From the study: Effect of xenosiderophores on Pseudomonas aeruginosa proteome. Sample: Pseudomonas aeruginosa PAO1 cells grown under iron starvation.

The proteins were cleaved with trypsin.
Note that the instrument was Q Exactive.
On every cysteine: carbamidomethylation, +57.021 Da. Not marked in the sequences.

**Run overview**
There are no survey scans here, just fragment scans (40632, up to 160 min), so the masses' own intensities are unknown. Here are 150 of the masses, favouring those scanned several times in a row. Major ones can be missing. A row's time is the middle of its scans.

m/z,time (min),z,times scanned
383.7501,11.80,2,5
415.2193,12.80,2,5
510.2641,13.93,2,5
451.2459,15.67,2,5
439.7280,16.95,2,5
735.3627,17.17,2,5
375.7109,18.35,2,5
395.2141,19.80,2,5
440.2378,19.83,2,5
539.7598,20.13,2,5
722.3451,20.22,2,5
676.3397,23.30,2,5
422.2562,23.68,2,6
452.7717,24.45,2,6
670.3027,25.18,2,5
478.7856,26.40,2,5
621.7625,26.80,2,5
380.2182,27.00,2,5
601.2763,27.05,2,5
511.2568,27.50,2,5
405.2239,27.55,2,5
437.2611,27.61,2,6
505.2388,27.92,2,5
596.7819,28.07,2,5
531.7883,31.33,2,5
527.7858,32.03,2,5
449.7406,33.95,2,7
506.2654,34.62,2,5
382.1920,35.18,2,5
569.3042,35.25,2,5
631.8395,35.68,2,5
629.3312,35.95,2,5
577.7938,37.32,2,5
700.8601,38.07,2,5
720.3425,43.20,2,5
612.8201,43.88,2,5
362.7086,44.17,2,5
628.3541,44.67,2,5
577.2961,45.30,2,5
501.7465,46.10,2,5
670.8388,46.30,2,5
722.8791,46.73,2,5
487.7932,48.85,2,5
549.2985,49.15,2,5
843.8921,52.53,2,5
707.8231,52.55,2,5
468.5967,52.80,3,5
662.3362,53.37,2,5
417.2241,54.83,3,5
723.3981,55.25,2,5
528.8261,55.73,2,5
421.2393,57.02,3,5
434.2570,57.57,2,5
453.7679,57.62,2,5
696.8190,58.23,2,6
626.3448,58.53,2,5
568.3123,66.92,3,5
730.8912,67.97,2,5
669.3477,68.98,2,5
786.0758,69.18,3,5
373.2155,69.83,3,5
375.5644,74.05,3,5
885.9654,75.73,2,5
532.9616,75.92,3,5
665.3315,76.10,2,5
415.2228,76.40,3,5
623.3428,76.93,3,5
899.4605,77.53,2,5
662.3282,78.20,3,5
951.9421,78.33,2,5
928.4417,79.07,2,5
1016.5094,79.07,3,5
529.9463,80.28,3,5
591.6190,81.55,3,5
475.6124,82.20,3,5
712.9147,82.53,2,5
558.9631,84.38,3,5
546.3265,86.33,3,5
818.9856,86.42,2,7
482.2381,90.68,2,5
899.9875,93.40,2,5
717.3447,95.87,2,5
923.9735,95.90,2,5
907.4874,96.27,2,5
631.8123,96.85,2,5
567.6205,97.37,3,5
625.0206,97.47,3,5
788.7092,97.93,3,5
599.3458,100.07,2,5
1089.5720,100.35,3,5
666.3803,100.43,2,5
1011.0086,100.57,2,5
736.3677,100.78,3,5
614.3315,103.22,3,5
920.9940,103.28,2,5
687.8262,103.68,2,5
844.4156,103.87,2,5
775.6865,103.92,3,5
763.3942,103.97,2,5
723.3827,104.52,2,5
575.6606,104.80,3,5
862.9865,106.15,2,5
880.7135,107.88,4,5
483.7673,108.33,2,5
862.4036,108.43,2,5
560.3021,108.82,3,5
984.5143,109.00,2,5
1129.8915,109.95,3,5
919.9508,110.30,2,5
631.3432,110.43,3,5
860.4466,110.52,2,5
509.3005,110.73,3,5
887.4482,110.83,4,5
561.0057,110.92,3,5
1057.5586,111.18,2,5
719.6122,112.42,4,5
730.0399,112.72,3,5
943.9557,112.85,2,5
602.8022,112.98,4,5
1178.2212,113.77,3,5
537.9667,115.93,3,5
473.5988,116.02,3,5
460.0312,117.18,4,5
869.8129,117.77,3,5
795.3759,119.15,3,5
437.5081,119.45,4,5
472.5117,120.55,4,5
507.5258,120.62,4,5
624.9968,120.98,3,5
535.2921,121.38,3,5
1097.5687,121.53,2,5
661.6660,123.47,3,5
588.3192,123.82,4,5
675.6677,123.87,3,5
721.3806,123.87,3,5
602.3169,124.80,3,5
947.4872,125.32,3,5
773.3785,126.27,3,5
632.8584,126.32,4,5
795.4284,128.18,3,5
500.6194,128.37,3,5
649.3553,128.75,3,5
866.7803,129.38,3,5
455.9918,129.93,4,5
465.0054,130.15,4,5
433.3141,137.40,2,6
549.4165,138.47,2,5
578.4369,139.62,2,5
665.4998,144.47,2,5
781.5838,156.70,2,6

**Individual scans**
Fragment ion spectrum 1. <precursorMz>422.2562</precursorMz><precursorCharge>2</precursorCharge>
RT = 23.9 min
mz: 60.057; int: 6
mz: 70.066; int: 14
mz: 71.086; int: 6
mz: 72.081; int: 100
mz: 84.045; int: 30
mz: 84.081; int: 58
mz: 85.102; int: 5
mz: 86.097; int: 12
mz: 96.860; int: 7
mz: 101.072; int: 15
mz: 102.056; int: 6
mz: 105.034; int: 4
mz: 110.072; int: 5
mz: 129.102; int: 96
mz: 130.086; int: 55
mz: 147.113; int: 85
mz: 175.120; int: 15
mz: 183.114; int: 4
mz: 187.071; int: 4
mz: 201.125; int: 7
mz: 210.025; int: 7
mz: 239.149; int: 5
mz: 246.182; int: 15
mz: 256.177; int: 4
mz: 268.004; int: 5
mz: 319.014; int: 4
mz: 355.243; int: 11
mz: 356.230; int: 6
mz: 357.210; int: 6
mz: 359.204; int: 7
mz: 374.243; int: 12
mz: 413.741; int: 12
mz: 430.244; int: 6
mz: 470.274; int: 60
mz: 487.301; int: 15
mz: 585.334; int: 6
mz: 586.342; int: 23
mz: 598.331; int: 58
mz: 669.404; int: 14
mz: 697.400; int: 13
First choice: RVVDQVK (prob. 99%)
From: 4-hydroxy-tetrahydrodipicolinate synthase (dapA, Q9I4W3)
Labelled peaks:
mz: 60.057; int: 6; assignment: ?
mz: 70.066; int: 14; assignment: ?
mz: 71.086; int: 6; assignment: ?
mz: 72.081; int: 100; assignment: imm. V
mz: 84.045; int: 30; assignment: imm. Q-NH3
mz: 84.081; int: 58; assignment: imm. K-NH3
mz: 85.102; int: 5; assignment: ?
mz: 86.097; int: 12; assignment: ?
mz: 96.860; int: 7; assignment: ?
mz: 101.072; int: 15; assignment: imm. Q
mz: 102.056; int: 6; assignment: ?
mz: 105.034; int: 4; assignment: ?
mz: 110.072; int: 5; assignment: ?
mz: 129.102; int: 96; assignment: y1-H2O
mz: 130.086; int: 55; assignment: y1-NH3
mz: 147.113; int: 85; assignment: y1
mz: 175.120; int: 15; assignment: ?
mz: 183.114; int: 4; assignment: ?
mz: 187.071; int: 4; assignment: ?
mz: 201.125; int: 7; assignment: ?
mz: 210.025; int: 7; assignment: ?
mz: 239.149; int: 5; assignment: b2-NH3
mz: 246.182; int: 15; assignment: y2
mz: 256.177; int: 4; assignment: b2
mz: 268.004; int: 5; assignment: ?
mz: 319.014; int: 4; assignment: ?
mz: 355.243; int: 11; assignment: b3
mz: 356.230; int: 6; assignment: y3-H2O
mz: 357.210; int: 6; assignment: y3-NH3
mz: 359.204; int: 7; assignment: ?
mz: 374.243; int: 12; assignment: y3
mz: 413.741; int: 12; assignment: prec-NH3 2+
mz: 430.244; int: 6; assignment: ?
mz: 470.274; int: 60; assignment: b4
mz: 487.301; int: 15; assignment: ?
mz: 585.334; int: 6; assignment: ?
mz: 586.342; int: 23; assignment: ?
mz: 598.331; int: 58; assignment: b5
mz: 669.404; int: 14; assignment: a6
mz: 697.400; int: 13; assignment: b6

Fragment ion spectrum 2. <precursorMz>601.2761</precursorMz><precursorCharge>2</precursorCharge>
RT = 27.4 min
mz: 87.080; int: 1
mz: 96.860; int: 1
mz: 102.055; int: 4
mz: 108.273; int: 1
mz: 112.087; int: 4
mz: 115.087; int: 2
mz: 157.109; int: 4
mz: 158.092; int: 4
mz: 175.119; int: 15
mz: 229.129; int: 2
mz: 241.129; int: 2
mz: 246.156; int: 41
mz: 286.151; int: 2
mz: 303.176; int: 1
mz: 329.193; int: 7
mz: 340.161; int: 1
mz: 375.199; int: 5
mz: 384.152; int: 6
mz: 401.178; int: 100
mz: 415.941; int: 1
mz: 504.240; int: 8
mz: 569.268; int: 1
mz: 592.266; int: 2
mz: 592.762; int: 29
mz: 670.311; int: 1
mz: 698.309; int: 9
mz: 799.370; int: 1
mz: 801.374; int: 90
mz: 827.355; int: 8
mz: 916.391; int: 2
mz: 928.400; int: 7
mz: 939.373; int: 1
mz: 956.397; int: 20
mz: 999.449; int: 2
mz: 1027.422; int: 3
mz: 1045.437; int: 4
First choice: REDPAEEEAR (prob. 99%)
From: Protein translocase subunit SecA (secA, Q9LCT3)
Labelled peaks:
mz: 87.080; int: 1; assignment: ?
mz: 96.860; int: 1; assignment: ?
mz: 102.055; int: 4; assignment: imm. E
mz: 108.273; int: 1; assignment: ?
mz: 112.087; int: 4; assignment: imm. R-NH3
mz: 115.087; int: 2; assignment: ?
mz: 157.109; int: 4; assignment: y1-H2O
mz: 158.092; int: 4; assignment: y1-NH3
mz: 175.119; int: 15; assignment: y1
mz: 229.129; int: 2; assignment: y2-NH3
mz: 241.129; int: 2; assignment: ?
mz: 246.156; int: 41; assignment: y2
mz: 286.151; int: 2; assignment: b2
mz: 303.176; int: 1; assignment: ?
mz: 329.193; int: 7; assignment: ?
mz: 340.161; int: 1; assignment: ?
mz: 375.199; int: 5; assignment: y3
mz: 384.152; int: 6; assignment: b3-NH3
mz: 401.178; int: 100; assignment: b3
mz: 415.941; int: 1; assignment: ?
mz: 504.240; int: 8; assignment: y4
mz: 569.268; int: 1; assignment: b5
mz: 592.266; int: 2; assignment: prec-H2O 2+
mz: 592.762; int: 29; assignment: prec-NH3 2+
mz: 670.311; int: 1; assignment: a6
mz: 698.309; int: 9; assignment: b6
mz: 799.370; int: 1; assignment: ?
mz: 801.374; int: 90; assignment: y7
mz: 827.355; int: 8; assignment: b7
mz: 916.391; int: 2; assignment: ?
mz: 928.400; int: 7; assignment: a8
mz: 939.373; int: 1; assignment: b8-NH3
mz: 956.397; int: 20; assignment: b8
mz: 999.449; int: 2; assignment: ?
mz: 1027.422; int: 3; assignment: ?
mz: 1045.437; int: 4; assignment: y9

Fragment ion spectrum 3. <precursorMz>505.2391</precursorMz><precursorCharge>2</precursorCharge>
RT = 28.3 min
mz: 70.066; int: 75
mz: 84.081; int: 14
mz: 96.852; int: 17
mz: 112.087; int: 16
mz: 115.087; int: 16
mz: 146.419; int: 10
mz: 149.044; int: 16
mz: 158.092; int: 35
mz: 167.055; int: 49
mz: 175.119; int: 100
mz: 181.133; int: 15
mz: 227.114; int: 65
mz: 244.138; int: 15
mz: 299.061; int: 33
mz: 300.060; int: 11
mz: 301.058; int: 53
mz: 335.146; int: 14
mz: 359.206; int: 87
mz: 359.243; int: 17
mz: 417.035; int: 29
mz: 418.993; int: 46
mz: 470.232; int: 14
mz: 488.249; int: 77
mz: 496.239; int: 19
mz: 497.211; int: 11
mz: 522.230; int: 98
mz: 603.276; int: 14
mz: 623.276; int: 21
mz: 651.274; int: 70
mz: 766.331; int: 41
First choice: SRYDEPSR (prob. 99%)
From: Tryptophan 2-monooxygenase (PA0421, Q9I692)
Labelled peaks:
mz: 70.066; int: 75; assignment: imm. P
mz: 84.081; int: 14; assignment: ?
mz: 96.852; int: 17; assignment: ?
mz: 112.087; int: 16; assignment: imm. R-NH3
mz: 115.087; int: 16; assignment: ?
mz: 146.419; int: 10; assignment: ?
mz: 149.044; int: 16; assignment: ?
mz: 158.092; int: 35; assignment: y1-NH3
mz: 167.055; int: 49; assignment: ?
mz: 175.119; int: 100; assignment: y1
mz: 181.133; int: 15; assignment: ?
mz: 227.114; int: 65; assignment: b2-NH3
mz: 244.138; int: 15; assignment: b2
mz: 299.061; int: 33; assignment: ?
mz: 300.060; int: 11; assignment: ?
mz: 301.058; int: 53; assignment: ?
mz: 335.146; int: 14; assignment: ?
mz: 359.206; int: 87; assignment: y3
mz: 359.243; int: 17; assignment: ?
mz: 417.035; int: 29; assignment: ?
mz: 418.993; int: 46; assignment: ?
mz: 470.232; int: 14; assignment: y4-H2O
mz: 488.249; int: 77; assignment: y4
mz: 496.239; int: 19; assignment: prec-H2O 2+
mz: 497.211; int: 11; assignment: ?
mz: 522.230; int: 98; assignment: b4
mz: 603.276; int: 14; assignment: y5
mz: 623.276; int: 21; assignment: a5
mz: 651.274; int: 70; assignment: b5
mz: 766.331; int: 41; assignment: y6

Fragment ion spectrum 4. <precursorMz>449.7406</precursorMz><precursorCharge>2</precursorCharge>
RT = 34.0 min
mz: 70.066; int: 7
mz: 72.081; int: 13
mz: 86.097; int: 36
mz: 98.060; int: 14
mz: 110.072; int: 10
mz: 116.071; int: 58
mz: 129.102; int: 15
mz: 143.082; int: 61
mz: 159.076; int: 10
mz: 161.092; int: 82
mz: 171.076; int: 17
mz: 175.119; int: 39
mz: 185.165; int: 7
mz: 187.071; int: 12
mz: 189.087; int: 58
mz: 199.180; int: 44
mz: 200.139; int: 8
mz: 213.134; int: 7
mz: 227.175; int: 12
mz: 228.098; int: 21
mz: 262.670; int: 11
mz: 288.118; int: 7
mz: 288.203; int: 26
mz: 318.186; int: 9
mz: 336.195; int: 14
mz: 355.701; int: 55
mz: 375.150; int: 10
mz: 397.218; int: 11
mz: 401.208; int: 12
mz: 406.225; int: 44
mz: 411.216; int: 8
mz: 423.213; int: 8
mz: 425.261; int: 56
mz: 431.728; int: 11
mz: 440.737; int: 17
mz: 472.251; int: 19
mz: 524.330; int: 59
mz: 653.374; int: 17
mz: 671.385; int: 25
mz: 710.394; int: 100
First choice: STGEVHLR (prob. 99%)
From: Large ribosomal subunit protein bL32 (rpmF, Q9HZN4)
Labelled peaks:
mz: 70.066; int: 7; assignment: ?
mz: 72.081; int: 13; assignment: imm. V
mz: 86.097; int: 36; assignment: imm. L/I
mz: 98.060; int: 14; assignment: ?
mz: 110.072; int: 10; assignment: imm. H
mz: 116.071; int: 58; assignment: ?
mz: 129.102; int: 15; assignment: ?
mz: 143.082; int: 61; assignment: ?
mz: 159.076; int: 10; assignment: int TG
mz: 161.092; int: 82; assignment: a2
mz: 171.076; int: 17; assignment: b2-H2O
mz: 175.119; int: 39; assignment: y1
mz: 185.165; int: 7; assignment: ?
mz: 187.071; int: 12; assignment: int GE
mz: 189.087; int: 58; assignment: b2
mz: 199.180; int: 44; assignment: ?
mz: 200.139; int: 8; assignment: ?
mz: 213.134; int: 7; assignment: ?
mz: 227.175; int: 12; assignment: ?
mz: 228.098; int: 21; assignment: b3-H2O
mz: 262.670; int: 11; assignment: y4 2+
mz: 288.118; int: 7; assignment: int TGE
mz: 288.203; int: 26; assignment: y2
mz: 318.186; int: 9; assignment: y5-H2O 2+
mz: 336.195; int: 14; assignment: ?
mz: 355.701; int: 55; assignment: y6 2+
mz: 375.150; int: 10; assignment: b4
mz: 397.218; int: 11; assignment: y7-H2O 2+
mz: 401.208; int: 12; assignment: ?
mz: 406.225; int: 44; assignment: y7 2+
mz: 411.216; int: 8; assignment: ?
mz: 423.213; int: 8; assignment: ?
mz: 425.261; int: 56; assignment: y3
mz: 431.728; int: 11; assignment: ?
mz: 440.737; int: 17; assignment: prec-H2O 2+
mz: 472.251; int: 19; assignment: ?
mz: 524.330; int: 59; assignment: y4
mz: 653.374; int: 17; assignment: y5
mz: 671.385; int: 25; assignment: ?
mz: 710.394; int: 100; assignment: y6

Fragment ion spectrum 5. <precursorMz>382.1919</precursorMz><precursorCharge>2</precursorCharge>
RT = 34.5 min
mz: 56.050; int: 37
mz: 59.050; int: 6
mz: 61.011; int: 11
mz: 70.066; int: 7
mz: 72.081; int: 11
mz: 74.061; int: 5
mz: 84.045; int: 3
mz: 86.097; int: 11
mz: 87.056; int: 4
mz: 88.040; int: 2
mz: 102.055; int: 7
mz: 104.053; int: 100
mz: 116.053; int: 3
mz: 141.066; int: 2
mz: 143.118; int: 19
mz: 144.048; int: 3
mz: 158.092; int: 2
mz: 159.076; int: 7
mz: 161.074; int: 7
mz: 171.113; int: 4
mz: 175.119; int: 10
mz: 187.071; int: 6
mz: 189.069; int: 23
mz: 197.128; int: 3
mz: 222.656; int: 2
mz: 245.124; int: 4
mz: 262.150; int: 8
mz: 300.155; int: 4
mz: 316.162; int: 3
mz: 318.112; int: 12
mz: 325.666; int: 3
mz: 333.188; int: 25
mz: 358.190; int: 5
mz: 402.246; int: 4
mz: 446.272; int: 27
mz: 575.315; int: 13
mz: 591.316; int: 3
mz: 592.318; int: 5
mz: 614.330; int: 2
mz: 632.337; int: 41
First choice: MGELASR (prob. 99%)
From: Pyruvate dehydrogenase E1 component (aceE, Q59637)
Labelled peaks:
mz: 56.050; int: 37; assignment: ?
mz: 59.050; int: 6; assignment: ?
mz: 61.011; int: 11; assignment: ?
mz: 70.066; int: 7; assignment: ?
mz: 72.081; int: 11; assignment: ?
mz: 74.061; int: 5; assignment: ?
mz: 84.045; int: 3; assignment: imm. E-H2O
mz: 86.097; int: 11; assignment: imm. L/I
mz: 87.056; int: 4; assignment: ?
mz: 88.040; int: 2; assignment: ?
mz: 102.055; int: 7; assignment: imm. E
mz: 104.053; int: 100; assignment: imm. M
mz: 116.053; int: 3; assignment: ?
mz: 141.066; int: 2; assignment: int AS-H2O
mz: 143.118; int: 19; assignment: ?
mz: 144.048; int: 3; assignment: ?
mz: 158.092; int: 2; assignment: y1-NH3
mz: 159.076; int: 7; assignment: int AS
mz: 161.074; int: 7; assignment: a2
mz: 171.113; int: 4; assignment: ?
mz: 175.119; int: 10; assignment: y1
mz: 187.071; int: 6; assignment: int GE
mz: 189.069; int: 23; assignment: b2
mz: 197.128; int: 3; assignment: ?
mz: 222.656; int: 2; assignment: ?
mz: 245.124; int: 4; assignment: y2-NH3
mz: 262.150; int: 8; assignment: y2
mz: 300.155; int: 4; assignment: int GEL
mz: 316.162; int: 3; assignment: y3-NH3
mz: 318.112; int: 12; assignment: b3
mz: 325.666; int: 3; assignment: ?
mz: 333.188; int: 25; assignment: y3
mz: 358.190; int: 5; assignment: ?
mz: 402.246; int: 4; assignment: ?
mz: 446.272; int: 27; assignment: y4
mz: 575.315; int: 13; assignment: y5
mz: 591.316; int: 3; assignment: ?
mz: 592.318; int: 5; assignment: ?
mz: 614.330; int: 2; assignment: y6-H2O
mz: 632.337; int: 41; assignment: y6

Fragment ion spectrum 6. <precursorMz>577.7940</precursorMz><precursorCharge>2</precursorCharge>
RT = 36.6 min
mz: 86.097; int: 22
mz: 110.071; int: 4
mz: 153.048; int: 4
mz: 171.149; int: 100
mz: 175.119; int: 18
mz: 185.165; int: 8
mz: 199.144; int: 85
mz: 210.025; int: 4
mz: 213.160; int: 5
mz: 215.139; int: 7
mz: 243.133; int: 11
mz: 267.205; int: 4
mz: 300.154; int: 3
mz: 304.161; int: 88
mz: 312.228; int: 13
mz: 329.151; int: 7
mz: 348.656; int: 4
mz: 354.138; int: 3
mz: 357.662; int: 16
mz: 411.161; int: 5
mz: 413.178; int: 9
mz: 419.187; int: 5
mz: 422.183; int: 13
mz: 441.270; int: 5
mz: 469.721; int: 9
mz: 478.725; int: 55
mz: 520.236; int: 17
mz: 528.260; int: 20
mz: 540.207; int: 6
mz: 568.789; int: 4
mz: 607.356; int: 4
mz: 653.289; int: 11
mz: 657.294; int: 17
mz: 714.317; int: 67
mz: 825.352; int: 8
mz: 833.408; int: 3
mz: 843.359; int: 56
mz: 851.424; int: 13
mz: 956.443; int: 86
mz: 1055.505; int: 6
First choice: VVLEGHTDER (prob. 99%)
From: Peptidoglycan-associated lipoprotein (pal, Q9I4Z4)
Labelled peaks:
mz: 86.097; int: 22; assignment: imm. L/I
mz: 110.071; int: 4; assignment: imm. H
mz: 153.048; int: 4; assignment: ?
mz: 171.149; int: 100; assignment: a2
mz: 175.119; int: 18; assignment: y1
mz: 185.165; int: 8; assignment: int VL-CO
mz: 199.144; int: 85; assignment: b2
mz: 210.025; int: 4; assignment: ?
mz: 213.160; int: 5; assignment: int VL
mz: 215.139; int: 7; assignment: int LE-CO
mz: 243.133; int: 11; assignment: int LE
mz: 267.205; int: 4; assignment: ?
mz: 300.154; int: 3; assignment: int LEG
mz: 304.161; int: 88; assignment: y2
mz: 312.228; int: 13; assignment: b3
mz: 329.151; int: 7; assignment: y5 2+
mz: 348.656; int: 4; assignment: y6-H2O 2+
mz: 354.138; int: 3; assignment: int HTD
mz: 357.662; int: 16; assignment: y6 2+
mz: 411.161; int: 5; assignment: int GHTD
mz: 413.178; int: 9; assignment: y7-H2O 2+
mz: 419.187; int: 5; assignment: y3
mz: 422.183; int: 13; assignment: y7 2+
mz: 441.270; int: 5; assignment: b4
mz: 469.721; int: 9; assignment: y8-H2O 2+
mz: 478.725; int: 55; assignment: y8 2+
mz: 520.236; int: 17; assignment: y4
mz: 528.260; int: 20; assignment: y9 2+
mz: 540.207; int: 6; assignment: ?
mz: 568.789; int: 4; assignment: prec-H2O 2+
mz: 607.356; int: 4; assignment: ?
mz: 653.289; int: 11; assignment: ?
mz: 657.294; int: 17; assignment: y5
mz: 714.317; int: 67; assignment: y6
mz: 825.352; int: 8; assignment: y7-H2O
mz: 833.408; int: 3; assignment: b8-H2O
mz: 843.359; int: 56; assignment: y7
mz: 851.424; int: 13; assignment: b8
mz: 956.443; int: 86; assignment: y8
mz: 1055.505; int: 6; assignment: y9

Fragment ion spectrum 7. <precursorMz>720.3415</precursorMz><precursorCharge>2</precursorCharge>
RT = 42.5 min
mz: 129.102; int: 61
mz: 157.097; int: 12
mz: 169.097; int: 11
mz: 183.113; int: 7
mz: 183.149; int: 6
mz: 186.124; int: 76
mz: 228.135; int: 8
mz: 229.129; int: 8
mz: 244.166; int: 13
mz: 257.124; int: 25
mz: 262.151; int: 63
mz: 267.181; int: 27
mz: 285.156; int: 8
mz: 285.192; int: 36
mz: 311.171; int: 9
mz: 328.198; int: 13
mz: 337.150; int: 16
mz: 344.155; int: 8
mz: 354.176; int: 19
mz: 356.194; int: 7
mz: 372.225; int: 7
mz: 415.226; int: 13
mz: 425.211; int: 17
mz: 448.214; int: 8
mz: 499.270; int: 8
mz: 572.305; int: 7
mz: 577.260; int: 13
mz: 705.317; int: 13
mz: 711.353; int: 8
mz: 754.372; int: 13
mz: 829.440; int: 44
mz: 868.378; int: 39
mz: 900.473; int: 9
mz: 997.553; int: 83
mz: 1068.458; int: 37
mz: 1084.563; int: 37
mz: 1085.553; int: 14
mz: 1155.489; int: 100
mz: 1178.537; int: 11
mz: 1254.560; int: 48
First choice: GKVSAEYQEADSR (prob. 99%)
From: Fe(3+)-pyochelin receptor (fptA, P42512)
Labelled peaks:
mz: 129.102; int: 61; assignment: ?
mz: 157.097; int: 12; assignment: ?
mz: 169.097; int: 11; assignment: b2-NH3
mz: 183.113; int: 7; assignment: ?
mz: 183.149; int: 6; assignment: ?
mz: 186.124; int: 76; assignment: b2
mz: 228.135; int: 8; assignment: ?
mz: 229.129; int: 8; assignment: ?
mz: 244.166; int: 13; assignment: ?
mz: 257.124; int: 25; assignment: ?
mz: 262.151; int: 63; assignment: y2
mz: 267.181; int: 27; assignment: b3-H2O
mz: 285.156; int: 8; assignment: ?
mz: 285.192; int: 36; assignment: b3
mz: 311.171; int: 9; assignment: ?
mz: 328.198; int: 13; assignment: ?
mz: 337.150; int: 16; assignment: ?
mz: 344.155; int: 8; assignment: y6-H2O 2+
mz: 354.176; int: 19; assignment: ?
mz: 356.194; int: 7; assignment: ?
mz: 372.225; int: 7; assignment: b4
mz: 415.226; int: 13; assignment: ?
mz: 425.211; int: 17; assignment: ?
mz: 448.214; int: 8; assignment: y4
mz: 499.270; int: 8; assignment: ?
mz: 572.305; int: 7; assignment: b6
mz: 577.260; int: 13; assignment: y5
mz: 705.317; int: 13; assignment: y6
mz: 711.353; int: 8; assignment: ?
mz: 754.372; int: 13; assignment: ?
mz: 829.440; int: 44; assignment: ?
mz: 868.378; int: 39; assignment: y7
mz: 900.473; int: 9; assignment: ?
mz: 997.553; int: 83; assignment: ?
mz: 1068.458; int: 37; assignment: y9
mz: 1084.563; int: 37; assignment: ?
mz: 1085.553; int: 14; assignment: ?
mz: 1155.489; int: 100; assignment: y10
mz: 1178.537; int: 11; assignment: b11
mz: 1254.560; int: 48; assignment: y11
Looks chimeric with: VGAGASPAPASTSAAPK, 2+, precursor 720.38. Ions: b2 157.097, b3 228.135, y2 244.166, b4 285.156, b5 356.194, y9 829.440, y10 900.473, y12 1084.563

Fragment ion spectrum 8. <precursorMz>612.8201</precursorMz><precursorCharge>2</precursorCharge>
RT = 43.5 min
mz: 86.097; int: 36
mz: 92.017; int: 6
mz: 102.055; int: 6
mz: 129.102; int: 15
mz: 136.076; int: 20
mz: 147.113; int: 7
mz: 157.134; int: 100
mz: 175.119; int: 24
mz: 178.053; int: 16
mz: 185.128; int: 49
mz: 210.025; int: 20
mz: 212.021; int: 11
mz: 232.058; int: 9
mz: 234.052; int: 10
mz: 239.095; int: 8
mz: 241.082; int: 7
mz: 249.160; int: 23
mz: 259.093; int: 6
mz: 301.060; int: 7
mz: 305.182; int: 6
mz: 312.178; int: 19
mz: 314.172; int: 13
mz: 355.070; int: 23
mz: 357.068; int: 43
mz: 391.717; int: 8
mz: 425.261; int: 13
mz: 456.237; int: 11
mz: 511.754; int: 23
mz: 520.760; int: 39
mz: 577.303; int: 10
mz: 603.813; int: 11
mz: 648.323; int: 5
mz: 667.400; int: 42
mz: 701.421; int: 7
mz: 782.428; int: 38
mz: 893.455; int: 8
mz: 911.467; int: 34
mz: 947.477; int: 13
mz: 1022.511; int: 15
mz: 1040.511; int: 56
First choice: AIEEDGGKIHR (prob. 99%)
From: Small ribosomal subunit protein bS6 (rpsF, Q9HUM9)
Labelled peaks:
mz: 86.097; int: 36; assignment: imm. L/I
mz: 92.017; int: 6; assignment: ?
mz: 102.055; int: 6; assignment: imm. E
mz: 129.102; int: 15; assignment: ?
mz: 136.076; int: 20; assignment: ?
mz: 147.113; int: 7; assignment: ?
mz: 157.134; int: 100; assignment: a2
mz: 175.119; int: 24; assignment: y1
mz: 178.053; int: 16; assignment: ?
mz: 185.128; int: 49; assignment: b2
mz: 210.025; int: 20; assignment: ?
mz: 212.021; int: 11; assignment: ?
mz: 232.058; int: 9; assignment: ?
mz: 234.052; int: 10; assignment: ?
mz: 239.095; int: 8; assignment: ?
mz: 241.082; int: 7; assignment: int EE-H2O
mz: 249.160; int: 23; assignment: ?
mz: 259.093; int: 6; assignment: int EE
mz: 301.060; int: 7; assignment: ?
mz: 305.182; int: 6; assignment: ?
mz: 312.178; int: 19; assignment: y2
mz: 314.172; int: 13; assignment: b3
mz: 355.070; int: 23; assignment: ?
mz: 357.068; int: 43; assignment: ?
mz: 391.717; int: 8; assignment: y7 2+
mz: 425.261; int: 13; assignment: y3
mz: 456.237; int: 11; assignment: y8 2+
mz: 511.754; int: 23; assignment: y9-H2O 2+
mz: 520.760; int: 39; assignment: y9 2+
mz: 577.303; int: 10; assignment: y10 2+
mz: 603.813; int: 11; assignment: prec-H2O 2+
mz: 648.323; int: 5; assignment: ?
mz: 667.400; int: 42; assignment: y6
mz: 701.421; int: 7; assignment: ?
mz: 782.428; int: 38; assignment: y7
mz: 893.455; int: 8; assignment: y8-H2O
mz: 911.467; int: 34; assignment: y8
mz: 947.477; int: 13; assignment: ?
mz: 1022.511; int: 15; assignment: y9-H2O
mz: 1040.511; int: 56; assignment: y9

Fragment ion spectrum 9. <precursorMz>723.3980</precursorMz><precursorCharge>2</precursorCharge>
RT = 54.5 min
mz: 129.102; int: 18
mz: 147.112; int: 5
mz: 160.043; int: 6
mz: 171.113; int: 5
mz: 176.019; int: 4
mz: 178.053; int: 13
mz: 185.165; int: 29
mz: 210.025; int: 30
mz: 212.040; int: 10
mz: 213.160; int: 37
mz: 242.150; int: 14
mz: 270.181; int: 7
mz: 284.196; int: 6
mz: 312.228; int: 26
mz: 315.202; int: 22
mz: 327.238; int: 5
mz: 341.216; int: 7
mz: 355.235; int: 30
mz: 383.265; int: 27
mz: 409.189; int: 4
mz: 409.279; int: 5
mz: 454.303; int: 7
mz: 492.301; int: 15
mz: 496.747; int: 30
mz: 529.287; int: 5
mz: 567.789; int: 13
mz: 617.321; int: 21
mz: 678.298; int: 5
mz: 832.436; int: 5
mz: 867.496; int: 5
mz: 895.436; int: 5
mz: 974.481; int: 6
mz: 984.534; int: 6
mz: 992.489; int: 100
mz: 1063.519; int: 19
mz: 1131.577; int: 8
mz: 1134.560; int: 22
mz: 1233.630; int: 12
First choice: LVVAAPGDHRDPAK (prob. 99%)
From: Probable non-ribosomal peptide synthetase (PA2402, Q9I179)
Labelled peaks:
mz: 129.102; int: 18; assignment: y1-H2O
mz: 147.112; int: 5; assignment: y1
mz: 160.043; int: 6; assignment: ?
mz: 171.113; int: 5; assignment: int VA
mz: 176.019; int: 4; assignment: ?
mz: 178.053; int: 13; assignment: ?
mz: 185.165; int: 29; assignment: a2
mz: 210.025; int: 30; assignment: ?
mz: 212.040; int: 10; assignment: ?
mz: 213.160; int: 37; assignment: b2
mz: 242.150; int: 14; assignment: int VAA
mz: 270.181; int: 7; assignment: int VVA
mz: 284.196; int: 6; assignment: ?
mz: 312.228; int: 26; assignment: b3
mz: 315.202; int: 22; assignment: y3
mz: 327.238; int: 5; assignment: ?
mz: 341.216; int: 7; assignment: int VVAA
mz: 355.235; int: 30; assignment: ?
mz: 383.265; int: 27; assignment: b4
mz: 409.189; int: 4; assignment: ?
mz: 409.279; int: 5; assignment: ?
mz: 454.303; int: 7; assignment: b5
mz: 492.301; int: 15; assignment: ?
mz: 496.747; int: 30; assignment: y9 2+
mz: 529.287; int: 5; assignment: ?
mz: 567.789; int: 13; assignment: y11 2+
mz: 617.321; int: 21; assignment: y12 2+
mz: 678.298; int: 5; assignment: int PGDHRD
mz: 832.436; int: 5; assignment: ?
mz: 867.496; int: 5; assignment: ?
mz: 895.436; int: 5; assignment: y8
mz: 974.481; int: 6; assignment: y9-H2O
mz: 984.534; int: 6; assignment: ?
mz: 992.489; int: 100; assignment: y9
mz: 1063.519; int: 19; assignment: y10
mz: 1131.577; int: 8; assignment: b11
mz: 1134.560; int: 22; assignment: y11
mz: 1233.630; int: 12; assignment: y12

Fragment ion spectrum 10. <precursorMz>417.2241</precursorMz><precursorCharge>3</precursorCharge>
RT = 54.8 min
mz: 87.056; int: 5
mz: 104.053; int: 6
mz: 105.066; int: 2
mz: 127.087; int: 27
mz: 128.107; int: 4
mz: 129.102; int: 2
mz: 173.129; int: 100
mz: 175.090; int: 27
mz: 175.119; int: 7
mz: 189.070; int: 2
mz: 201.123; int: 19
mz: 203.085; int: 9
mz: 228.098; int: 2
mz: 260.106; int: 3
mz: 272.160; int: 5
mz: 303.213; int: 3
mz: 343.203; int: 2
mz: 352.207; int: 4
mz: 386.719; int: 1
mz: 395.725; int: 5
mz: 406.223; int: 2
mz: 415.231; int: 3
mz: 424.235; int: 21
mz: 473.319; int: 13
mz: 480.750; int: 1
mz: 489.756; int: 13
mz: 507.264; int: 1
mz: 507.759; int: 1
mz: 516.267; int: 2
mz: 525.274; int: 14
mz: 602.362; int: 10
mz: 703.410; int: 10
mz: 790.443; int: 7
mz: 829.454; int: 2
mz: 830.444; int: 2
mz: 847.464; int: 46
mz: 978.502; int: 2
First choice: SIAMGSTEGLKR (prob. 99%)
From: ATP synthase subunit beta (atpD, Q9HT20)
Labelled peaks:
mz: 87.056; int: 5; assignment: ?
mz: 104.053; int: 6; assignment: imm. M
mz: 105.066; int: 2; assignment: ?
mz: 127.087; int: 27; assignment: ?
mz: 128.107; int: 4; assignment: ?
mz: 129.102; int: 2; assignment: ?
mz: 173.129; int: 100; assignment: a2
mz: 175.090; int: 27; assignment: int AM-CO
mz: 175.119; int: 7; assignment: y1
mz: 189.070; int: 2; assignment: int MG
mz: 201.123; int: 19; assignment: b2
mz: 203.085; int: 9; assignment: int AM
mz: 228.098; int: 2; assignment: ?
mz: 260.106; int: 3; assignment: int AMG
mz: 272.160; int: 5; assignment: b3
mz: 303.213; int: 3; assignment: y2
mz: 343.203; int: 2; assignment: y6-H2O 2+
mz: 352.207; int: 4; assignment: y6 2+
mz: 386.719; int: 1; assignment: y7-H2O 2+
mz: 395.725; int: 5; assignment: y7 2+
mz: 406.223; int: 2; assignment: ?
mz: 415.231; int: 3; assignment: y8-H2O 2+
mz: 424.235; int: 21; assignment: y8 2+
mz: 473.319; int: 13; assignment: y4
mz: 480.750; int: 1; assignment: y9-H2O 2+
mz: 489.756; int: 13; assignment: y9 2+
mz: 507.264; int: 1; assignment: ?
mz: 507.759; int: 1; assignment: ?
mz: 516.267; int: 2; assignment: y10-H2O 2+
mz: 525.274; int: 14; assignment: y10 2+
mz: 602.362; int: 10; assignment: y5
mz: 703.410; int: 10; assignment: y6
mz: 790.443; int: 7; assignment: y7
mz: 829.454; int: 2; assignment: y8-H2O
mz: 830.444; int: 2; assignment: y8-NH3
mz: 847.464; int: 46; assignment: y8
mz: 978.502; int: 2; assignment: y9

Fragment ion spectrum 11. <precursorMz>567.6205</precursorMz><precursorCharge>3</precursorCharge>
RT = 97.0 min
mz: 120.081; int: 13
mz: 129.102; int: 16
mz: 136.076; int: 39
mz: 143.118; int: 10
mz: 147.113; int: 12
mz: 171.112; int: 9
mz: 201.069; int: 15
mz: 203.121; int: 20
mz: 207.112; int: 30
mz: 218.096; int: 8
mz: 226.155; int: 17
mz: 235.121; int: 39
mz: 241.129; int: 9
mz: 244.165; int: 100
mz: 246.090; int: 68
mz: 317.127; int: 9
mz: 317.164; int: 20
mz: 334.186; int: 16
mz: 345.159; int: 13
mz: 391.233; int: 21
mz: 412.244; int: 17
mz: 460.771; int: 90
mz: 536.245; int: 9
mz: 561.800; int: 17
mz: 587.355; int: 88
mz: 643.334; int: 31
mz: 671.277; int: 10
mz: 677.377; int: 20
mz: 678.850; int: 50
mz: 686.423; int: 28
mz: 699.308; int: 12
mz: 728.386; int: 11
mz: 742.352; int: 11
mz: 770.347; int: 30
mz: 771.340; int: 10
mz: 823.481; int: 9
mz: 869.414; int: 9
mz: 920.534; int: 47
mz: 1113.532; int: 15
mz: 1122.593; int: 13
First choice: GGMVAYSDPHVPVFPK (prob. 99%)
From: UDP-N-acetyl-D-glucosamine 6-dehydrogenase (wbpA, G3XD94)
Labelled peaks:
mz: 120.081; int: 13; assignment: imm. F
mz: 129.102; int: 16; assignment: y1-H2O
mz: 136.076; int: 39; assignment: imm. Y
mz: 143.118; int: 10; assignment: int VA-CO
mz: 147.113; int: 12; assignment: y1
mz: 171.112; int: 9; assignment: int VA
mz: 201.069; int: 15; assignment: ?
mz: 203.121; int: 20; assignment: ?
mz: 207.112; int: 30; assignment: ?
mz: 218.096; int: 8; assignment: a3
mz: 226.155; int: 17; assignment: y2-H2O
mz: 235.121; int: 39; assignment: int PH
mz: 241.129; int: 9; assignment: ?
mz: 244.165; int: 100; assignment: y2
mz: 246.090; int: 68; assignment: b3
mz: 317.127; int: 9; assignment: ?
mz: 317.164; int: 20; assignment: a4
mz: 334.186; int: 16; assignment: int PHV
mz: 345.159; int: 13; assignment: b4
mz: 391.233; int: 21; assignment: y3
mz: 412.244; int: 17; assignment: y7 2+
mz: 460.771; int: 90; assignment: y8 2+
mz: 536.245; int: 9; assignment: ?
mz: 561.800; int: 17; assignment: y10 2+
mz: 587.355; int: 88; assignment: y5
mz: 643.334; int: 31; assignment: y11 2+
mz: 671.277; int: 10; assignment: ?
mz: 677.377; int: 20; assignment: int PHVPVF
mz: 678.850; int: 50; assignment: y12 2+
mz: 686.423; int: 28; assignment: y6
mz: 699.308; int: 12; assignment: ?
mz: 728.386; int: 11; assignment: y13 2+
mz: 742.352; int: 11; assignment: ?
mz: 770.347; int: 30; assignment: ?
mz: 771.340; int: 10; assignment: ?
mz: 823.481; int: 9; assignment: y7
mz: 869.414; int: 9; assignment: ?
mz: 920.534; int: 47; assignment: y8
mz: 1113.532; int: 15; assignment: ?
mz: 1122.593; int: 13; assignment: y10

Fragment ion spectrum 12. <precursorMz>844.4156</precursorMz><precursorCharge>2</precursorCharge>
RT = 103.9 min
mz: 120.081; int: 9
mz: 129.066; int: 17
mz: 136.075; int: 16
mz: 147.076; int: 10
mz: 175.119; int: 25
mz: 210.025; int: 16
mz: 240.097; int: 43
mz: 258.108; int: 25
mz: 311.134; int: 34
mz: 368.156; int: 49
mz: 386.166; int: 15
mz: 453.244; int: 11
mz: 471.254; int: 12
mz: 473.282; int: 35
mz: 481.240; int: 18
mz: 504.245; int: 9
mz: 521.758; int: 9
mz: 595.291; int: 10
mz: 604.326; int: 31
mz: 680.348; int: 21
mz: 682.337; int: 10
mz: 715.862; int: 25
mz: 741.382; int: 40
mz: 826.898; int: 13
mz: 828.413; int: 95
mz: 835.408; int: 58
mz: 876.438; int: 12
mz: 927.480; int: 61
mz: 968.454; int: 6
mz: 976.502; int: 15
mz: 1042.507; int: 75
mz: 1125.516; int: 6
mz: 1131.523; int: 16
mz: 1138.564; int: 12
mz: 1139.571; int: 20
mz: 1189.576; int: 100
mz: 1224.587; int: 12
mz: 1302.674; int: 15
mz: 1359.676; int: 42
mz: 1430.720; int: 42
First choice: EQAGLFDVSHMGQIR (prob. 99%)
From: aminomethyltransferase (gcvT2, Q9I140)
Labelled peaks:
mz: 120.081; int: 9; assignment: imm. F
mz: 129.066; int: 17; assignment: int AG
mz: 136.075; int: 16; assignment: ?
mz: 147.076; int: 10; assignment: ?
mz: 175.119; int: 25; assignment: y1
mz: 210.025; int: 16; assignment: ?
mz: 240.097; int: 43; assignment: b2-H2O
mz: 258.108; int: 25; assignment: b2
mz: 311.134; int: 34; assignment: b3-H2O
mz: 368.156; int: 49; assignment: b4-H2O
mz: 386.166; int: 15; assignment: b4
mz: 453.244; int: 11; assignment: ?
mz: 471.254; int: 12; assignment: ?
mz: 473.282; int: 35; assignment: y4
mz: 481.240; int: 18; assignment: b5-H2O
mz: 504.245; int: 9; assignment: ?
mz: 521.758; int: 9; assignment: y9 2+
mz: 595.291; int: 10; assignment: y10 2+
mz: 604.326; int: 31; assignment: y5
mz: 680.348; int: 21; assignment: y12 2+
mz: 682.337; int: 10; assignment: ?
mz: 715.862; int: 25; assignment: y13 2+
mz: 741.382; int: 40; assignment: y6
mz: 826.898; int: 13; assignment: ?
mz: 828.413; int: 95; assignment: y7
mz: 835.408; int: 58; assignment: prec-H2O 2+
mz: 876.438; int: 12; assignment: ?
mz: 927.480; int: 61; assignment: y8
mz: 968.454; int: 6; assignment: ?
mz: 976.502; int: 15; assignment: ?
mz: 1042.507; int: 75; assignment: y9
mz: 1125.516; int: 6; assignment: ?
mz: 1131.523; int: 16; assignment: ?
mz: 1138.564; int: 12; assignment: ?
mz: 1139.571; int: 20; assignment: ?
mz: 1189.576; int: 100; assignment: y10
mz: 1224.587; int: 12; assignment: ?
mz: 1302.674; int: 15; assignment: ?
mz: 1359.676; int: 42; assignment: y12
mz: 1430.720; int: 42; assignment: y13

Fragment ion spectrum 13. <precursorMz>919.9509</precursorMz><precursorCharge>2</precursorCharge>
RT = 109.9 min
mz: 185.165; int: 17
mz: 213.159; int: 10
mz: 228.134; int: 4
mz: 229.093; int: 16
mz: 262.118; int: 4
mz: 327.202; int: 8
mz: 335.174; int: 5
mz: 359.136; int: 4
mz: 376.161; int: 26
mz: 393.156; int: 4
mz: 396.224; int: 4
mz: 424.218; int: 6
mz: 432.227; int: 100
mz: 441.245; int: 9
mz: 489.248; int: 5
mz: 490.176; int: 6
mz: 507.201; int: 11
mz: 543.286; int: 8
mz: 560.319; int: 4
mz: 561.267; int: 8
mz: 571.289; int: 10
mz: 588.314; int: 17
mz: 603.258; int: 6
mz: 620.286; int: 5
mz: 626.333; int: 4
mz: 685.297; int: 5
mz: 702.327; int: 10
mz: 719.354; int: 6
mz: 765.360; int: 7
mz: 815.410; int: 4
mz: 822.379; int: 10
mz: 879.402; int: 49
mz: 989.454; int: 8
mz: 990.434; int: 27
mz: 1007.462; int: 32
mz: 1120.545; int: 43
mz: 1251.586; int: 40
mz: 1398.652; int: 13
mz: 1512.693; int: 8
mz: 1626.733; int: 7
First choice: VINNFMIQGGGFEPGMK (prob. 99%)
From: Peptidyl-prolyl cis-trans isomerase (ppiB, Q9I2U9)
Labelled peaks:
mz: 185.165; int: 17; assignment: a2
mz: 213.159; int: 10; assignment: b2
mz: 228.134; int: 4; assignment: int IN
mz: 229.093; int: 16; assignment: int NN
mz: 262.118; int: 4; assignment: int NF
mz: 327.202; int: 8; assignment: b3
mz: 335.174; int: 5; assignment: y3
mz: 359.136; int: 4; assignment: ?
mz: 376.161; int: 26; assignment: int NNF
mz: 393.156; int: 4; assignment: int NFM
mz: 396.224; int: 4; assignment: ?
mz: 424.218; int: 6; assignment: b4-NH3
mz: 432.227; int: 100; assignment: y4
mz: 441.245; int: 9; assignment: b4
mz: 489.248; int: 5; assignment: int INNF
mz: 490.176; int: 6; assignment: ?
mz: 507.201; int: 11; assignment: int NNFM
mz: 543.286; int: 8; assignment: ?
mz: 560.319; int: 4; assignment: a5
mz: 561.267; int: 8; assignment: y5
mz: 571.289; int: 10; assignment: b5-NH3
mz: 588.314; int: 17; assignment: b5
mz: 603.258; int: 6; assignment: ?
mz: 620.286; int: 5; assignment: ?
mz: 626.333; int: 4; assignment: ?
mz: 685.297; int: 5; assignment: ?
mz: 702.327; int: 10; assignment: b6-NH3
mz: 719.354; int: 6; assignment: b6
mz: 765.360; int: 7; assignment: y7
mz: 815.410; int: 4; assignment: b7-NH3
mz: 822.379; int: 10; assignment: y8
mz: 879.402; int: 49; assignment: y9
mz: 989.454; int: 8; assignment: y10-H2O
mz: 990.434; int: 27; assignment: y10-NH3
mz: 1007.462; int: 32; assignment: y10
mz: 1120.545; int: 43; assignment: y11
mz: 1251.586; int: 40; assignment: y12
mz: 1398.652; int: 13; assignment: y13
mz: 1512.693; int: 8; assignment: y14
mz: 1626.733; int: 7; assignment: y15

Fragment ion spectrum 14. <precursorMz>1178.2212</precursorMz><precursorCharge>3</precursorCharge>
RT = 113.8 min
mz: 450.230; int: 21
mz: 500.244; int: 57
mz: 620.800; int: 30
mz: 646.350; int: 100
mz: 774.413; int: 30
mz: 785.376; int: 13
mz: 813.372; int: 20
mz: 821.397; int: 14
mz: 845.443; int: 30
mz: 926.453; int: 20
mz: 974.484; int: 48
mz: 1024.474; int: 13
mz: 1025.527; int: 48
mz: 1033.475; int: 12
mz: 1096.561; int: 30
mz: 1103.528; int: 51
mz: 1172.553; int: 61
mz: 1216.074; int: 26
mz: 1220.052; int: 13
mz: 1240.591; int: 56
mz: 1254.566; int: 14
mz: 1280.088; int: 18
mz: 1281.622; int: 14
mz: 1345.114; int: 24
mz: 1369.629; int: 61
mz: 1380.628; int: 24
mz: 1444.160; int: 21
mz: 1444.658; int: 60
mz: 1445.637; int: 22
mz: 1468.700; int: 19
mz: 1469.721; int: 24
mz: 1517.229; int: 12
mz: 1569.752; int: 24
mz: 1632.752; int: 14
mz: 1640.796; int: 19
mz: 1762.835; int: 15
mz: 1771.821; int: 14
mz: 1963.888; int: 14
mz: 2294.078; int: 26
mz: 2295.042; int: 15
First choice: LRDDSPELVAGQTSYEMATVEHEEAQPVSSTR (prob. 99%)
From: Ribonuclease E (rne, Q9HZM8)
Labelled peaks:
mz: 450.230; int: 21; assignment: y4
mz: 500.244; int: 57; assignment: b4
mz: 620.800; int: 30; assignment: y11 2+
mz: 646.350; int: 100; assignment: y6
mz: 774.413; int: 30; assignment: y7
mz: 785.376; int: 13; assignment: y14 2+
mz: 813.372; int: 20; assignment: b7
mz: 821.397; int: 14; assignment: ?
mz: 845.443; int: 30; assignment: y8
mz: 926.453; int: 20; assignment: b8
mz: 974.484; int: 48; assignment: y9
mz: 1024.474; int: 13; assignment: b19-NH3 2+
mz: 1025.527; int: 48; assignment: b9
mz: 1033.475; int: 12; assignment: ?
mz: 1096.561; int: 30; assignment: b10
mz: 1103.528; int: 51; assignment: y10
mz: 1172.553; int: 61; assignment: prec-NH3 3+
mz: 1216.074; int: 26; assignment: ?
mz: 1220.052; int: 13; assignment: ?
mz: 1240.591; int: 56; assignment: y11
mz: 1254.566; int: 14; assignment: y23 2+
mz: 1280.088; int: 18; assignment: b23 2+
mz: 1281.622; int: 14; assignment: b12
mz: 1345.114; int: 24; assignment: ?
mz: 1369.629; int: 61; assignment: y12
mz: 1380.628; int: 24; assignment: ?
mz: 1444.160; int: 21; assignment: b26 2+
mz: 1444.658; int: 60; assignment: b26 2+ M+1
mz: 1445.637; int: 22; assignment: ?
mz: 1468.700; int: 19; assignment: y13
mz: 1469.721; int: 24; assignment: b14
mz: 1517.229; int: 12; assignment: y28 2+
mz: 1569.752; int: 24; assignment: y14
mz: 1632.752; int: 14; assignment: ?
mz: 1640.796; int: 19; assignment: y15
mz: 1762.835; int: 15; assignment: ?
mz: 1771.821; int: 14; assignment: y16
mz: 1963.888; int: 14; assignment: b18
mz: 2294.078; int: 26; assignment: ?
mz: 2295.042; int: 15; assignment: ?

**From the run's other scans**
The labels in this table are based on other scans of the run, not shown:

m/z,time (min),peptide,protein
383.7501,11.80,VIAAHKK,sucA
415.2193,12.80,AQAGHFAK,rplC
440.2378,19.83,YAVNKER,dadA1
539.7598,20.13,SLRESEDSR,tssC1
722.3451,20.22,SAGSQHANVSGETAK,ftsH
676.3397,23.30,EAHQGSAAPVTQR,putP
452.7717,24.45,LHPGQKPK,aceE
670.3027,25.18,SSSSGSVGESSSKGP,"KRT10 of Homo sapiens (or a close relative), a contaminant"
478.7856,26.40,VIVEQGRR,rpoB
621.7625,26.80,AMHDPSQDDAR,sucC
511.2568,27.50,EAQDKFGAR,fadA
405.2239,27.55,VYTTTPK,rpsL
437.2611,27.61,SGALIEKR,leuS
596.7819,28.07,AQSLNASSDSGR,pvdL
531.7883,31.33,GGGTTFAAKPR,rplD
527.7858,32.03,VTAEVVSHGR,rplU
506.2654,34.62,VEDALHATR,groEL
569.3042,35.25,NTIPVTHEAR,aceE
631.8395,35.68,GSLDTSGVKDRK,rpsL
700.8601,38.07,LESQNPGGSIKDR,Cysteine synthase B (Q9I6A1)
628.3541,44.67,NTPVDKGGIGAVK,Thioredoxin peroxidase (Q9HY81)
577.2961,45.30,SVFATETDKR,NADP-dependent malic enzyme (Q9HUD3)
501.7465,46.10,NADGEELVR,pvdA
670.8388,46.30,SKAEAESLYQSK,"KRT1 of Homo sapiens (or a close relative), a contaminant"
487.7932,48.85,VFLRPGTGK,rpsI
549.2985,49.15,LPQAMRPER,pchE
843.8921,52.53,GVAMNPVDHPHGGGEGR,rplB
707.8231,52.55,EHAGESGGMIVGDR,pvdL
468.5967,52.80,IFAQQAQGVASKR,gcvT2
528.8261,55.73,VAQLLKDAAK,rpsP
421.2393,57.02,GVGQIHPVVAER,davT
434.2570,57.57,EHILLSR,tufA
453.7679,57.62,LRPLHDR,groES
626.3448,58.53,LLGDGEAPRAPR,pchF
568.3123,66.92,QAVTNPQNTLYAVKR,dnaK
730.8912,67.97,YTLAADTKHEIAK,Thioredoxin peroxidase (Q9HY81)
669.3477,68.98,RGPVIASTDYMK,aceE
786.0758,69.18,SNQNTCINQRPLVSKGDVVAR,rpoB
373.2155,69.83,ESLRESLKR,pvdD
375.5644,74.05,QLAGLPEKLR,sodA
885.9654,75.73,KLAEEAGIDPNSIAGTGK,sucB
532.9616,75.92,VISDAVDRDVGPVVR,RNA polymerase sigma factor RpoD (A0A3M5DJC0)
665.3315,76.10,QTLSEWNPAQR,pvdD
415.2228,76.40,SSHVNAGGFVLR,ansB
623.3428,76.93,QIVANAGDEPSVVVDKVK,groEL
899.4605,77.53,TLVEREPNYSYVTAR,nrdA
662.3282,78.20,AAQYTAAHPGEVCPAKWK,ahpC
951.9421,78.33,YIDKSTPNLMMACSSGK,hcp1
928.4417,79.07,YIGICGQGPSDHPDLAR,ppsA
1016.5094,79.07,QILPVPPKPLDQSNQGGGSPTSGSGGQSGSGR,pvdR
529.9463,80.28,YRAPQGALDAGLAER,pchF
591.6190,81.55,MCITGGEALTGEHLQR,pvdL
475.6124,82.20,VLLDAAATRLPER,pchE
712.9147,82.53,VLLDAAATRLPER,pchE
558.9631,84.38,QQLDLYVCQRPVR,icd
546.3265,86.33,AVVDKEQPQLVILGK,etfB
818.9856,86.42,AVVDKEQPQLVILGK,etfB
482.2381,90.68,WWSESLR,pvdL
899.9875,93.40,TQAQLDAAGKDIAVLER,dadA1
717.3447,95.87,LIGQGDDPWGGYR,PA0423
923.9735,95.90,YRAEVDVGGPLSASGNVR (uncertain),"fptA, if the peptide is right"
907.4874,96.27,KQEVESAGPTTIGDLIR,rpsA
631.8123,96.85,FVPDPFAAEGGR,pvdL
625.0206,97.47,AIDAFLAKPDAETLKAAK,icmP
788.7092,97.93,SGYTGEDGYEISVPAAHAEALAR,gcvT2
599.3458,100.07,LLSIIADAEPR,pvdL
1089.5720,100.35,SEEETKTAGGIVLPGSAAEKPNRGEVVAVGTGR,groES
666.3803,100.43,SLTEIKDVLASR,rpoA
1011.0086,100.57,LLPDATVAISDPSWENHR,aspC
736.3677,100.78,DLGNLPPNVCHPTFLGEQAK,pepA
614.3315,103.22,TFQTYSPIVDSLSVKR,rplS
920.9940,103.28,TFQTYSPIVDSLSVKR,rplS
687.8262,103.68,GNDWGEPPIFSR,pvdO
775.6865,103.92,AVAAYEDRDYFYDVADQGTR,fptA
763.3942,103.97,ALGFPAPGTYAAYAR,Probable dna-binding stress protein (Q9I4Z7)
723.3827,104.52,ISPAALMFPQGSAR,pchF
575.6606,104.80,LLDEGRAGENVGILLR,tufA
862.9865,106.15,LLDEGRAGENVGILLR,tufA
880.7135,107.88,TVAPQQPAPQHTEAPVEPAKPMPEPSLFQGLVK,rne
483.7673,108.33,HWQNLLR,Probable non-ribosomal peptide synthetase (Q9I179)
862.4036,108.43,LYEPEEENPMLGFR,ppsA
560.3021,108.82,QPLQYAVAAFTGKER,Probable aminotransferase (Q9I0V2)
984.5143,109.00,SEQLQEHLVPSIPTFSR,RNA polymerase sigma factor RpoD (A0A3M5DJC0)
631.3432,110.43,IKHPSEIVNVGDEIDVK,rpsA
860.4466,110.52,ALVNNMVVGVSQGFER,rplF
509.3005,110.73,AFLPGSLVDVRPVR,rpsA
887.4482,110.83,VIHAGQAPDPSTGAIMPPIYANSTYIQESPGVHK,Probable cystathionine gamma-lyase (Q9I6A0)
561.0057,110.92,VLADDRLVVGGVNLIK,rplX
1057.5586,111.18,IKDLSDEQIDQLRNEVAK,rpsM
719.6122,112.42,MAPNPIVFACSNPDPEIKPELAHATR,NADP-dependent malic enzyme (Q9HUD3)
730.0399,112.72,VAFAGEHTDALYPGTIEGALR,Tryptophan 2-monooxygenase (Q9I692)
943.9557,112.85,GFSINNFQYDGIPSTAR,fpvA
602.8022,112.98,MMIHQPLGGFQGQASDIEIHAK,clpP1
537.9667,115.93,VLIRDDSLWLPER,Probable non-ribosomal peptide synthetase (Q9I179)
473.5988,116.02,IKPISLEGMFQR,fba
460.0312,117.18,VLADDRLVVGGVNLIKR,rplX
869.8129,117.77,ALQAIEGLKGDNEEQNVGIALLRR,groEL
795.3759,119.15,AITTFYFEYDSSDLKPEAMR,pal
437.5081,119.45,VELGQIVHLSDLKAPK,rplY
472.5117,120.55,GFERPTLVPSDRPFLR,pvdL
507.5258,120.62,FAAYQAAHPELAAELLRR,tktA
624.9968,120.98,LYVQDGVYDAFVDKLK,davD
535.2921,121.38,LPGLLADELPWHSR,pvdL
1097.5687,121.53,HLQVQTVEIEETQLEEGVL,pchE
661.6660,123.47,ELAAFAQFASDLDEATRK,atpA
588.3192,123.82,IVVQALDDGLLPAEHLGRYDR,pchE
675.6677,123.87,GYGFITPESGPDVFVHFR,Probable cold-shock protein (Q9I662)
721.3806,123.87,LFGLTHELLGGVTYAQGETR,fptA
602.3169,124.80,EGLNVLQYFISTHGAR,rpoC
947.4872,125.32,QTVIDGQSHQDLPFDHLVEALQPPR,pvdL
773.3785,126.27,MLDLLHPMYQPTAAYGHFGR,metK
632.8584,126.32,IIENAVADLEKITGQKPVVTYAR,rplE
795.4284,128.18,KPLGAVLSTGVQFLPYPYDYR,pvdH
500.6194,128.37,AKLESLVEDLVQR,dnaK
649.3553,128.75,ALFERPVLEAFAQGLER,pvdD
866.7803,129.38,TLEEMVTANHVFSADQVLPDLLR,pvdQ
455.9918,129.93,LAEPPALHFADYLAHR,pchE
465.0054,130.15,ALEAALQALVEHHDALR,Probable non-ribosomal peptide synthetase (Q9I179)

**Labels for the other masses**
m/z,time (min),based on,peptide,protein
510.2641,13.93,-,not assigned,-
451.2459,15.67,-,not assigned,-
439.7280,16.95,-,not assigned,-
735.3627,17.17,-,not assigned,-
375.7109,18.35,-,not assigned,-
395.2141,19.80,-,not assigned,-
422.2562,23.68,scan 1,RVVDQVK,dapA
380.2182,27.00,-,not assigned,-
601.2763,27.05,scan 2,REDPAEEEAR,secA
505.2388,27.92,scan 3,SRYDEPSR,Tryptophan 2-monooxygenase (Q9I692)
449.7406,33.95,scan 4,STGEVHLR,rpmF
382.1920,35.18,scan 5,MGELASR,aceE
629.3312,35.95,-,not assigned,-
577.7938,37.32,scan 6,VVLEGHTDER,pal
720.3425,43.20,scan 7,GKVSAEYQEADSR,fptA
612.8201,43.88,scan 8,AIEEDGGKIHR,rpsF
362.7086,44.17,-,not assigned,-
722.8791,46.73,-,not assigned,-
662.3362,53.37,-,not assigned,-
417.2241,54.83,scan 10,SIAMGSTEGLKR,atpD
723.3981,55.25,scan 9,LVVAAPGDHRDPAK,Probable non-ribosomal peptide synthetase (Q9I179)
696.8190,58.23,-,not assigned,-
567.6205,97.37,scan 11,GGMVAYSDPHVPVFPK,wbpA
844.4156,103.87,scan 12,EQAGLFDVSHMGQIR,gcvT2
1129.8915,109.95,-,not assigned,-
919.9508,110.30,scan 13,VINNFMIQGGGFEPGMK,ppiB
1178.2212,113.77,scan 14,LRDDSPELVAGQTSYEMATVEHEEAQPVSSTR,rne
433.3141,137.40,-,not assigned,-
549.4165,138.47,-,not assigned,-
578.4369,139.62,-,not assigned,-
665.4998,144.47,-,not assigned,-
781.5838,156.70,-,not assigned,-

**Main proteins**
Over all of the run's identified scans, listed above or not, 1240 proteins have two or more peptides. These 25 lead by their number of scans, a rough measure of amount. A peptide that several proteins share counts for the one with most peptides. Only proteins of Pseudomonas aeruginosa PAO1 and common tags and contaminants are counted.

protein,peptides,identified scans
"PvdL (pvdL, Q9I157)",209,851
"Probable non-ribosomal peptide synthetase (PA2402, Q9I179)",163,536
"Elongation factor Tu (tufA, P09591)",36,384
"Chaperonin GroEL (groEL, P30718)",52,341
"Pyochelin synthetase PchE (pchE, G3XCV2)",71,317
"Bifunctional protein PutA (putA, Q9I5F6)",67,315
"Pyochelin synthetase PchF (pchF, Q9HWG4)",74,305
"Pyoverdine synthetase D (pvdD, Q9I182)",80,287
"DNA-directed RNA polymerase subunit beta (rpoB, Q51561)",80,268
"Outer membrane porin F (oprF, P13794)",27,258
"Fe(3+)-pyochelin receptor (fptA, P42512)",42,235
"Elongation factor G 1 (fusA, Q9HWD2)",48,226
"DNA-directed RNA polymerase subunit beta' (rpoC, Q9HWC9)",71,217
"Pyruvate dehydrogenase E1 component (aceE, Q59637)",54,213
"NAD-specific glutamate dehydrogenase (gdhB, Q9HZE0)",57,202
"ATP synthase subunit alpha (atpA, Q9HT18)",38,197
"Insulin-cleaving metalloproteinase outer membrane protein (icmP, Q9HW32)",31,177
"L-ornithine N(5)-monooxygenase (pvdA, Q51548)",30,172
"Succinate--CoA ligase [ADP-forming] subunit alpha (sucD, Q51567)",26,169
"Chaperone protein DnaK (dnaK, Q9HV43)",41,166
"Fumarate hydratase class II 2 (fumC2, Q51404)",22,163
"UPF0312 protein PA0423 (PA0423, Q9I690)",18,159
"Small ribosomal subunit protein bS1 (rpsA, Q9HZ71)",33,158
"B-type flagellin (fliC, P72151)",28,157
"Dihydrolipoyl dehydrogenase (lpdG, Q9I3D1)",30,153